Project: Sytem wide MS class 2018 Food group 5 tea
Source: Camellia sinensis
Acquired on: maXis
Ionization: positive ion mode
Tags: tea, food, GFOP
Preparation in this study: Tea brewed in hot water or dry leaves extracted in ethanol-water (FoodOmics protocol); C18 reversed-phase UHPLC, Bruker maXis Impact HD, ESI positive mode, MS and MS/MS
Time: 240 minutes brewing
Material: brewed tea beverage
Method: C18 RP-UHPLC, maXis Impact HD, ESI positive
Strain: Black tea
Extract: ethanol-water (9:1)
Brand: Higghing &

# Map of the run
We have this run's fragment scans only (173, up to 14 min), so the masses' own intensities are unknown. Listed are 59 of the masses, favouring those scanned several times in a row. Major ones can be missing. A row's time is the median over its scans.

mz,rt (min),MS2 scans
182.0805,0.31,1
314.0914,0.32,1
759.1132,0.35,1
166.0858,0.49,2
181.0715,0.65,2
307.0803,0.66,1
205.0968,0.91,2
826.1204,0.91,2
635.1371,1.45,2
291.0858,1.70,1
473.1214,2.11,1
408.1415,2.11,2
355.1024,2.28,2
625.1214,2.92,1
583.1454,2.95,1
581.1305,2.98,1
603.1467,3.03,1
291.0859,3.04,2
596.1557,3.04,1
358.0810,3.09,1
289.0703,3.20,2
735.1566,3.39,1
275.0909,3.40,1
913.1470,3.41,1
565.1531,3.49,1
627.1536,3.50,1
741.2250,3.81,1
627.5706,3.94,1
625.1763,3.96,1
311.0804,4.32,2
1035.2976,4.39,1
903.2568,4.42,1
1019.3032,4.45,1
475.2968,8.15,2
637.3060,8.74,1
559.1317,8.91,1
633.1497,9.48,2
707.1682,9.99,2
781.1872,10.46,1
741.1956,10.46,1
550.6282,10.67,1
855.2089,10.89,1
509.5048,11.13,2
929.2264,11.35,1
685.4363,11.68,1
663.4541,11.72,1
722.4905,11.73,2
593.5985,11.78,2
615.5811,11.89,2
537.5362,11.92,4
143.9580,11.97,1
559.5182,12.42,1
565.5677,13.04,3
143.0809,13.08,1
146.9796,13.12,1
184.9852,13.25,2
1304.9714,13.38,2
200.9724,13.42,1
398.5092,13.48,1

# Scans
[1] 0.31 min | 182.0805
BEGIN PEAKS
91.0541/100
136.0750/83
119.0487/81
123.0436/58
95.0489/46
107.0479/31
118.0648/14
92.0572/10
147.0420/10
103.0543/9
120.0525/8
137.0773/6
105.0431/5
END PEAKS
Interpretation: C9H11NO3, seen as [M+H]+. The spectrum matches Tyrosine, NC(Cc1ccc(O)cc1)C(=O)O (MSI level 2). Regioisomers cannot be ruled out by MS2. Belongs to Carboxylic acids and derivatives.
Annotated peaks: 91.0541: C7H7+ benzyl/tropylium; 95.0489: C6H7O+ (piece *c1ccc(O)cc1); 103.0543: C8H7+ loss of CH5NO3; 107.0479: C7H7O+ hydroxybenzyl; 118.0648: C8H8N+ loss of CH2O2 + H2O; 119.0487: C8H7O+ loss of CH5NO2; 123.0436: C7H7O2+ loss of C2H5NO; 136.0750: C8H10NO+ tyrosine immonium

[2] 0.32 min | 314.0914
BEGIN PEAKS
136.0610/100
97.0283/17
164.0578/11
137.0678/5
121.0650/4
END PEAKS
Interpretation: Likely 5'-Deoxy-5'-(methylsulfinyl)adenosine, C[S+]([O-])CC1OC(n2cnc3c(N)ncnc32)C(O)C1O (C11H15N5O4S, [M+H]+). (p = 0.71). Class: 5'-deoxyribonucleosides.
Annotated peaks: 97.0283: C5H5O2+; 121.0650: C8H9O+ loss of C3H7N5O3S; 164.0578: C8H8N2O2+•
Possible structures for C11H15N5O4S [M+H]+ (probability): 5'-Deoxy-5'-(methylsulfinyl)adenosine, C[S+]([O-])CC1OC(n2cnc3c(N)ncnc32)C(O)C1O: 0.71; not listed: 0.29

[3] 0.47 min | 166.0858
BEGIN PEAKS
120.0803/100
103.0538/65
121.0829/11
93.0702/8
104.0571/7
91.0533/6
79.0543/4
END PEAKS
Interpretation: C9H11NO2, seen as [M+H]+. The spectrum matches Phenylalanine, NC(Cc1ccccc1)C(=O)O (MSI level 2). (Carboxylic acids and derivatives).
Annotated peaks: 79.0543: C6H7+ (piece *c1ccccc1); 91.0533: C7H7+ benzyl/tropylium; 93.0702: C7H9+ (piece *Cc1ccccc1); 103.0538: C8H7+ loss of CH5NO2; 120.0803: C8H10N+ phenylalanine immonium

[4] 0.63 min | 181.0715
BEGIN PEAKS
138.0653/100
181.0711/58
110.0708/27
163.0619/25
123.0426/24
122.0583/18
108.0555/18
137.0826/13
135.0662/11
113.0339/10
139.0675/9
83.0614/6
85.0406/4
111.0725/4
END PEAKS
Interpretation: Neutral formula C7H8N4O2 ([M+H]+); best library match Theobromine, SMILES Cn1cnc2c1c(=O)[nH]c(=O)n2C. No standard was run, so an isomer is possible. (Imidazopyrimidines).
Annotated peaks: 108.0555: C5H6N3+ loss of C2H3NO2; 110.0708: C5H8N3+ loss of C2HNO2; 113.0339: C4H5N2O2+ loss of C3H4N2; 122.0583: C5H6N4+•; 135.0662: C6H7N4+ loss of CH2O2; 137.0826: C6H9N4+ loss of CO2; 138.0653: C6H8N3O+ loss of HNCO; 163.0619: C7H7N4O+ loss of H2O; 181.0711: C7H9N4O2+ precursor

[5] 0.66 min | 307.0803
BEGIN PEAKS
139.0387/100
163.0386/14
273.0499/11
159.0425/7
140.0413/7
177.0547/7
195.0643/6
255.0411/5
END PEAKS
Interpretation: [M+H]+ of Epigallocatechin (C15H14O7); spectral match. Oc1cc(O)c2c(c1)OC(c1cc(O)c(O)c(O)c1)C(O)C2 Regioisomers cannot be ruled out by MS2. Compound class: Flavonoids.
Annotated peaks: 139.0387: C7H7O3+ loss of C8H8O4; 159.0425: C10H7O2+ loss of C5H8O5; 163.0386: C9H7O3+ loss of C6H8O4; 177.0547: C10H9O3+ loss of C5H6O4; 195.0643: C10H11O4+ loss of C5H4O3

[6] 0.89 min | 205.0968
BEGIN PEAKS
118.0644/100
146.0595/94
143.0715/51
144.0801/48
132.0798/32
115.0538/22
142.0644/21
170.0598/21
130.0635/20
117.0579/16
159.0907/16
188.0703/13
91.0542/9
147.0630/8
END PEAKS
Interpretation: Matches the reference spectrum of Tryptophan. Formula C11H12N2O2, ion [M+H]+, structure NC(Cc1c[nH]c2ccccc12)C(=O)O. No standard was run, so an isomer is possible. Belongs to Indoles and derivatives.
Annotated peaks: 91.0542: C7H7+ loss of C4H6N2O2; 115.0538: C9H7+ loss of C2H6N2O2; 117.0579: C8H7N+•; 118.0644: C8H8N+ (piece *c1c[nH]c2ccccc12); 130.0635: C9H8N+ indolylmethyl (quinolinium); 132.0798: C9H10N+ (piece *Cc1c[nH]c2ccccc12); 142.0644: C10H8N+ loss of CH5NO2; 143.0715: C10H9N+•; 144.0801: C10H10N+ loss of CH3NO2; 146.0595: C9H8NO+ loss of C2H5NO; 159.0907: C10H11N2+ tryptophan immonium; 170.0598: C11H8NO+ loss of H2O + NH3; 188.0703: C11H10NO2+ loss of NH3

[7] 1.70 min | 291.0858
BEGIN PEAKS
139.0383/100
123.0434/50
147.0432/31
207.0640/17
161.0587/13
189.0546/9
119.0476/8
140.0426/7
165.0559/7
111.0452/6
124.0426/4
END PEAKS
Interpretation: [M+H]+ of epicatechin (C15H14O6); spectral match. Oc1cc(O)c2c(c1)OC(c1ccc(O)c(O)c1)C(O)C2 The spectrum does not separate it from 3`,4,4`,5,7-Pentahydroxyflavan (Oc1cc(O)c2c(c1)OC(c1ccc(O)c(O)c1)CC2O). Belongs to Flavonoids.
Annotated peaks: 119.0476: C8H7O+ loss of C7H8O5; 123.0434: C7H7O2+ loss of C8H8O4; 139.0383: C7H7O3+ loss of C8H8O3; 147.0432: C9H7O2+ loss of C6H8O4; 161.0587: C10H9O2+ loss of C5H6O4; 189.0546: C11H9O3+ loss of C4H6O3; 207.0640: C11H11O4+ loss of C4H4O2

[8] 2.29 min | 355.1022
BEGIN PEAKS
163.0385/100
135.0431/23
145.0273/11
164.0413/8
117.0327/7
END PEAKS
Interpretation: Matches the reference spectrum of Chlorogenic Acid. Formula C16H18O9, ion [M+H]+, structure O=C(C=Cc1ccc(O)c(O)c1)OC1CC(O)(C(=O)O)CC(O)C1O. The spectrum does not separate it from Cryptochlorogenic acid (O=C(C=Cc1ccc(O)c(O)c1)OC1C(O)CC(O)(C(=O)O)CC1O). Compound class: Organooxygen compounds.
Annotated peaks: 117.0327: C8H5O+; 135.0431: C8H7O2+; 145.0273: C9H5O2+; 163.0385: C9H7O3+ loss of C7H12O6

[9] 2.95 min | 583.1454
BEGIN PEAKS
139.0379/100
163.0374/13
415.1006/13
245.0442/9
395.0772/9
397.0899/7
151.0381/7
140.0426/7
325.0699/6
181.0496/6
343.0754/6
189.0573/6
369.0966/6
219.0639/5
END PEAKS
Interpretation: Likely formula C29H26O13 ([M+H]+, ion C29H27O13+). (p = 0.86).
Annotated peaks: 139.0379: C7H7O3+; 151.0381: C8H7O3+; 163.0374: C9H7O3+; 181.0496: C9H9O4+; 219.0639: C12H11O4+; 245.0442: C13H9O5+; 325.0699: C18H13O6+; 369.0966: C20H17O7+; 395.0772: C21H15O8+ loss of C8H12O5; 397.0899: C21H17O8+ loss of C8H10O5; 415.1006: C21H19O9+ loss of C8H8O4

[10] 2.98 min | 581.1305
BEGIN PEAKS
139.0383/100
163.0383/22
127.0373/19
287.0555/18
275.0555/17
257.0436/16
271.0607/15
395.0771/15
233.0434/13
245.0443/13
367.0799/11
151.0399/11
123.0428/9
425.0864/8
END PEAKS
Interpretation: Likely formula C29H24O13 ([M+H]+, ion C29H25O13+). (p = 0.97). Class: Flavonoids.
Annotated peaks: 123.0428: C7H7O2+; 127.0373: C6H7O3+; 139.0383: C7H7O3+; 163.0383: C9H7O3+; 233.0434: C12H9O5+; 245.0443: C13H9O5+; 257.0436: C14H9O5+; 271.0607: C15H11O5+; 275.0555: C14H11O6+; 287.0555: C15H11O6+; 367.0799: C20H15O7+; 395.0771: C21H15O8+ loss of C8H10O5; 425.0864: C22H17O9+ loss of C7H8O4
Possible structures for C29H24O13 [M+H]+ (probability): O=C1C(O)=CC2(C3Oc4cc(O)cc(O)c4CC3O)Oc3c(O)c(O)cc(C4Oc5cc(O)cc(O)c5CC4O)c3C12: 0.15; O=c1cc(C2Oc3cc(O)cc(O)c3CC2O)cc2c(C3Oc4cc(O)cc(O)c4CC3O)c(O)c(O)c(O)c2c1O: 0.11; O=c1c(O)c(O)c(C2Oc3cc(O)cc(O)c3CC2O)cc2c(C3Oc4cc(O)cc(O)c4CC3O)cc(O)c(O)c12: 0.06; O=C1C(C2Oc3cc(O)cc(O)c3CC2O)=CC2c3c(C4Oc5cc(O)cc(O)c5CC4O)cc(O)c(O)c3OC12O: 0.04; not listed: 0.64

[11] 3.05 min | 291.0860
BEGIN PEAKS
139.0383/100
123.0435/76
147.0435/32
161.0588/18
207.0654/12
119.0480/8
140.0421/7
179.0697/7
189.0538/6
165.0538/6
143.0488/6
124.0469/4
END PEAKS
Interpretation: epicatechin, C15H14O6, [M+H]+, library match (level 2). SMILES O1c2cc(O)cc(O)c2CC(O)C1c1ccc(O)c(O)c1 The spectrum does not separate it from 3`,4,4`,5,7-Pentahydroxyflavan (Oc1cc(O)c2c(c1)OC(c1ccc(O)c(O)c1)CC2O). Belongs to Phenylpropanoids and polyketides > Flavonoids.
Annotated peaks: 119.0480: C8H7O+ loss of C7H8O5; 123.0435: C7H7O2+ loss of C8H8O4; 139.0383: C7H7O3+ loss of C8H8O3; 143.0488: C10H7O+ loss of C5H8O5; 147.0435: C9H7O2+ loss of C6H8O4; 161.0588: C10H9O2+ loss of C5H6O4; 165.0538: C9H9O3+ loss of C6H6O3; 179.0697: C10H11O3+ loss of C5H4O3; 189.0538: C11H9O3+ loss of C4H6O3; 207.0654: C11H11O4+ loss of C4H4O2

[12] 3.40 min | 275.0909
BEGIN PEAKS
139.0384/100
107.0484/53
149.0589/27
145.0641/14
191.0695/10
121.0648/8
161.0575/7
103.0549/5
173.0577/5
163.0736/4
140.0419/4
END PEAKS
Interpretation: [M+H]+, C15H14O5, Oc1ccc(C2Oc3cc(O)cc(O)c3CC2O)cc1, Afzelechin [level 2] No standard was run, so an isomer is possible. Compound class: Phenylpropanoids and polyketides / Flavonoids.
Annotated peaks: 103.0549: C8H7+ loss of C7H8O5; 107.0484: C7H7O+ hydroxybenzyl; 121.0648: C8H9O+ loss of C7H6O4; 139.0384: C7H7O3+ loss of C8H8O2; 145.0641: C10H9O+ loss of C5H6O4; 149.0589: C9H9O2+ loss of C6H6O3; 163.0736: C10H11O2+ loss of C5H4O3; 191.0695: C11H11O3+ loss of C4H4O2

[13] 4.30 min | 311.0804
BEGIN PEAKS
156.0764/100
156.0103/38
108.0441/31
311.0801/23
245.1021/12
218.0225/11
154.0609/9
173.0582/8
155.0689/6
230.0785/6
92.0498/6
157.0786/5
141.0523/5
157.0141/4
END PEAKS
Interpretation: Likely Sulfadimethoxine, COc1cc(NS(=O)(=O)c2ccc(N)cc2)nc(OC)n1 (C12H14N4O4S, [M+H]+). (p = 0.79). Class: Benzene and substituted derivatives.
Annotated peaks: 92.0498: C6H6N+ (piece *c1ccc(N)cc1); 108.0441: C6H6NO+; 154.0609: C6H8N3O2+ (piece *Nc1cc(OC)nc(OC)n1); 155.0689: C8H11O3+ loss of C4H4N4OS; 156.0103: C6H6NO2S+ (piece *S(=O)(=O)c1ccc(N)cc1); 156.0764: C6H10N3O2+ (piece *Nc1cc(OC)nc(OC)n1); 218.0225: C6H8N3O4S+ (piece *S(=O)(=O)Nc1cc(OC)nc(OC)n1); 245.1021: C12H13N4O2+ loss of H2O2S; 311.0801: C12H15N4O4S+ precursor
Possible structures for C12H14N4O4S [M+H]+ (probability): Sulfadimethoxine, COc1cc(NS(=O)(=O)c2ccc(N)cc2)nc(OC)n1: 0.79; sulphamoprine, COc1cc(OC)nc(NS(=O)(=O)c2ccc(N)cc2)n1: 0.09; Sulfadoxine, COc1ncnc(NS(=O)(=O)c2ccc(N)cc2)c1OC: 0.05; not listed: 0.07

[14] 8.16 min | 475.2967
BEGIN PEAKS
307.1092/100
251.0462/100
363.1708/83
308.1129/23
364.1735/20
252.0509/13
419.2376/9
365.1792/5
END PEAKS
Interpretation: Likely formula C28H43O4P ([M+H]+, ion C28H44O4P+). (p = 0.90). Class: Organic phosphoric acids and derivatives.
Annotated peaks: 251.0462: C12H12O4P+; 307.1092: C16H20O4P+ loss of C12H24; 363.1708: C20H28O4P+ loss of C8H16

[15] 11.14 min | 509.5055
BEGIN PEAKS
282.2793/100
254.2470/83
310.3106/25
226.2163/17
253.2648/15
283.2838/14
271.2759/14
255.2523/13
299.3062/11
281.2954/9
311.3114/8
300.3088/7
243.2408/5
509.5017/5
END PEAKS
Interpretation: Tentatively N-[2-(tetradecanoylamino)ethyl]hexadecanamide, CCCCCCCCCCCCCCCC(=O)NCCNC(=O)CCCCCCCCCCCCC or a related isomer (C32H64N2O2, [M+H]+). (p = 0.50). Class: Fatty Acyls.
Annotated peaks: 226.2163: C14H28NO+; 243.2408: C14H31N2O+; 254.2470: C16H32NO+; 281.2954: C18H37N2+; 282.2793: C18H36NO+; 299.3062: C18H39N2O+; 310.3106: C20H40NO+ loss of C12H25NO; 509.5017: C32H65N2O2+ precursor

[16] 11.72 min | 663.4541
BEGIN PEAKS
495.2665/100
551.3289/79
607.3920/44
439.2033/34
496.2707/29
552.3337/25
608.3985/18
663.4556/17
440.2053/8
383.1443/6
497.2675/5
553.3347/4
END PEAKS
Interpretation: C42H63O4P, seen as [M+H]+. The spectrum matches Tris(2,4-di-tert-butylphenyl)phosphate, CC(C)(C)c1ccc(OP(=O)(Oc2ccc(C(C)(C)C)cc2C(C)(C)C)Oc2ccc(C(C)(C)C)cc2C(C)(C)C)c(C(C)(C)C)c1 (MSI level 2). Class: Organic acids and derivatives / Organic phosphoric acids and derivatives.
Annotated peaks: 439.2033: C26H32O4P+; 495.2665: C30H40O4P+ loss of C12H24; 551.3289: C34H48O4P+ loss of C8H16; 607.3920: C38H56O4P+ loss of C4H8; 608.3985: C38H57O4P+•; 663.4556: C42H64O4P+ precursor

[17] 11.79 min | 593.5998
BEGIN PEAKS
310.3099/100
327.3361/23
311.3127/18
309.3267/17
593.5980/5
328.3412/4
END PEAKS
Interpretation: [M+H]+ of C38H76N2O2; probably CCCCCCCCCCCCCCCCCC(=O)NCCNC(=O)CCCCCCCCCCCCCCCCC or a near isomer. (p = 0.75). Class: Fatty Acyls.
Annotated peaks: 309.3267: C20H41N2+; 310.3099: C20H40NO+; 327.3361: C20H43N2O+; 593.5980: C38H77N2O2+ precursor

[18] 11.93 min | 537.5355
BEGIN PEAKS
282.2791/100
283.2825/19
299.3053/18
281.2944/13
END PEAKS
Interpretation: Tentatively N-[2-(hexadecanoylamino)ethyl]hexadecanamide, CCCCCCCCCCCCCCCC(=O)NCCNC(=O)CCCCCCCCCCCCCCC or a related isomer (C34H68N2O2, [M+H]+). (p = 0.68). Class: Fatty Acyls.
Annotated peaks: 281.2944: C18H37N2+; 282.2791: C18H36NO+; 299.3053: C18H39N2O+

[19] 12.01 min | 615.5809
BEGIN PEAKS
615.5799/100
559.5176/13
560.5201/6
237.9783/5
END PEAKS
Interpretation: Tentatively CCCCCCCCCCCCCCCCCC(=O)NCCNC(=O)CCCCCCCCCCCCCCCCC or a related isomer (C38H76N2O2, [M+Na]+). This ion alone may not settle the call. (p = 0.58).
Annotated peaks: 559.5176: C34H68N2NaO2+ loss of C4H8; 615.5799: C38H76N2NaO2+ precursor

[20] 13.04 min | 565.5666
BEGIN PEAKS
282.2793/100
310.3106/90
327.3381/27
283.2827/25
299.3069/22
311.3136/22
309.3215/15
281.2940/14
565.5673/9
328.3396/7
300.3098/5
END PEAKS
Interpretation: [M+H]+ of C36H72N2O2; probably N-[2-(hexadecanoylamino)ethyl]octadecanamide, CCCCCCCCCCCCCCCCCC(=O)NCCNC(=O)CCCCCCCCCCCCCCC or a near isomer. (p = 0.74). Class: Fatty Acyls. A better scan would help confirm this.
Annotated peaks: 281.2940: C18H37N2+; 282.2793: C18H36NO+; 310.3106: C20H40NO+; 565.5673: C36H73N2O2+ precursor

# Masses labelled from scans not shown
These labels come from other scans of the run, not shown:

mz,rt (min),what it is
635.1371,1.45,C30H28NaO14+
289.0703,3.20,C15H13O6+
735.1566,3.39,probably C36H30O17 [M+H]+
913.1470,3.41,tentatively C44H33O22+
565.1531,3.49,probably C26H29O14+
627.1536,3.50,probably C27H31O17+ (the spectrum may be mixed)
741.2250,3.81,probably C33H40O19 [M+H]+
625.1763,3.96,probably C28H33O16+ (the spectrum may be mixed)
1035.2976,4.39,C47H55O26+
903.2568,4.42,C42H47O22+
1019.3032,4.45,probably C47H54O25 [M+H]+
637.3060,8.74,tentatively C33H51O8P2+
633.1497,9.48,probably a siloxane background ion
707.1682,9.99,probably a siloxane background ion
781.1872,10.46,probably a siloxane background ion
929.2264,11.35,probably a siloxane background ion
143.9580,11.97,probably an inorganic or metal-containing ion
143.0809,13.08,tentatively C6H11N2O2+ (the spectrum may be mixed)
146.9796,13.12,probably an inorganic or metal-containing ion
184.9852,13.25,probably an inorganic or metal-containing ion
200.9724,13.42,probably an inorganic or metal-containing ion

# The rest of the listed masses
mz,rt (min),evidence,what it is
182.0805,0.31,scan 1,"putatively Tyrosine, C9H11NO3 [M+H]+"
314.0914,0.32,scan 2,"likely 5'-Deoxy-5'-(methylsulfinyl)adenosine, C11H15N5O4S [M+H]+"
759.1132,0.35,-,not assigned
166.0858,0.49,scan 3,"putatively Phenylalanine, C9H11NO2 [M+H]+"
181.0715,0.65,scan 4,"putatively Theobromine, C7H8N4O2 [M+H]+"
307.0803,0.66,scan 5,"putatively Epigallocatechin, C15H14O7 [M+H]+"
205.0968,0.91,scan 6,"putatively Tryptophan, C11H12N2O2 [M+H]+"
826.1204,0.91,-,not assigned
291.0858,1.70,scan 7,"putatively epicatechin or an isomer, C15H14O6 [M+H]+"
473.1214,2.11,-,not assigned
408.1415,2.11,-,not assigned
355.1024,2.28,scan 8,"putatively Chlorogenic Acid or an isomer, C16H18O9 [M+H]+"
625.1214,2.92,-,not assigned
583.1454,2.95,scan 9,probably C29H26O13 [M+H]+
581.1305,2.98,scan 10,probably C29H24O13 [M+H]+
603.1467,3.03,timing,probably [2M+Na]+ of the molecule that gives 291.0859 (putatively epicatechin or an isomer)
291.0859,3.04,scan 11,"putatively epicatechin or an isomer, C15H14O6 [M+H]+"
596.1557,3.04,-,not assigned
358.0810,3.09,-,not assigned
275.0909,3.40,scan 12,"putatively Afzelechin, C15H14O5 [M+H]+"
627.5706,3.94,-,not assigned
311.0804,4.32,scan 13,"likely Sulfadimethoxine, C12H14N4O4S [M+H]+, often an added standard"
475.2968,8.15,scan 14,probably C28H43O4P [M+H]+
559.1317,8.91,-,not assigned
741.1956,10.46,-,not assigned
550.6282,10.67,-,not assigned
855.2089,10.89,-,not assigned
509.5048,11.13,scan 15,"tentatively N-[2-(tetradecanoylamino)ethyl]hexadecanamide or an isomer, C32H64N2O2 [M+H]+, usually a lab contaminant"
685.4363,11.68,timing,"probably [M+Na]+ of the molecule that gives 663.4541 (putatively Tris(2,4-di-tert-butylphenyl)phosphate), usually a lab contaminant"
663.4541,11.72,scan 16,"putatively Tris(2,4-di-tert-butylphenyl)phosphate, C42H63O4P [M+H]+, usually a lab contaminant"
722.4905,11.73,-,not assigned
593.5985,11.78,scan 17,"likely CCCCCCCCCCCCCCCCCC(=O)NCCNC(=O)CCCCCCCCCCCCCCCCC or an isomer, C38H76N2O2 [M+H]+, usually a lab contaminant"
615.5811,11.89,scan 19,"tentatively CCCCCCCCCCCCCCCCCC(=O)NCCNC(=O)CCCCCCCCCCCCCCCCC or an isomer, C38H76N2O2 [M+Na]+, usually a lab contaminant"
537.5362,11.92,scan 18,"tentatively N-[2-(hexadecanoylamino)ethyl]hexadecanamide or an isomer, C34H68N2O2 [M+H]+, usually a lab contaminant"
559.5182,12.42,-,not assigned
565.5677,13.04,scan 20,"likely N-[2-(hexadecanoylamino)ethyl]octadecanamide or an isomer, C36H72N2O2 [M+H]+, usually a lab contaminant"
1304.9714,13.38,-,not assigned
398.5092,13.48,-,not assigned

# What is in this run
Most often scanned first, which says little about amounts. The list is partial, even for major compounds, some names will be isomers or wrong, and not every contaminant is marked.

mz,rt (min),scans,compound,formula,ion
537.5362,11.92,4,"tentatively N-[2-(hexadecanoylamino)ethyl]hexadecanamide or an isomer, usually a lab contaminant",C34H68N2O2,[M+H]+
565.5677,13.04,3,"likely N-[2-(hexadecanoylamino)ethyl]octadecanamide or an isomer, usually a lab contaminant",C36H72N2O2,[M+H]+
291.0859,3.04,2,putatively epicatechin or an isomer,C15H14O6,[M+H]+
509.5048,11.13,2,"tentatively N-[2-(tetradecanoylamino)ethyl]hexadecanamide or an isomer, usually a lab contaminant",C32H64N2O2,[M+H]+
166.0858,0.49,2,putatively Phenylalanine,C9H11NO2,[M+H]+
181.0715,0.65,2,putatively Theobromine,C7H8N4O2,[M+H]+
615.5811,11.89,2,"tentatively CCCCCCCCCCCCCCCCCC(=O)NCCNC(=O)CCCCCCCCCCCCCCCCC or an isomer, usually a lab contaminant",C38H76N2O2,[M+Na]+
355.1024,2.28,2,putatively Chlorogenic Acid or an isomer,C16H18O9,[M+H]+
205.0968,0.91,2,putatively Tryptophan,C11H12N2O2,[M+H]+
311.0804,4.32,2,"likely Sulfadimethoxine, often an added standard",C12H14N4O4S,[M+H]+
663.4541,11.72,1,"putatively Tris(2,4-di-tert-butylphenyl)phosphate, usually a lab contaminant",C42H63O4P,[M+H]+
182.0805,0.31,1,putatively Tyrosine,C9H11NO3,[M+H]+
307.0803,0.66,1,putatively Epigallocatechin,C15H14O7,[M+H]+
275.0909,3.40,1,putatively Afzelechin,C15H14O5,[M+H]+
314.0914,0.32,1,likely 5'-Deoxy-5'-(methylsulfinyl)adenosine,C11H15N5O4S,[M+H]+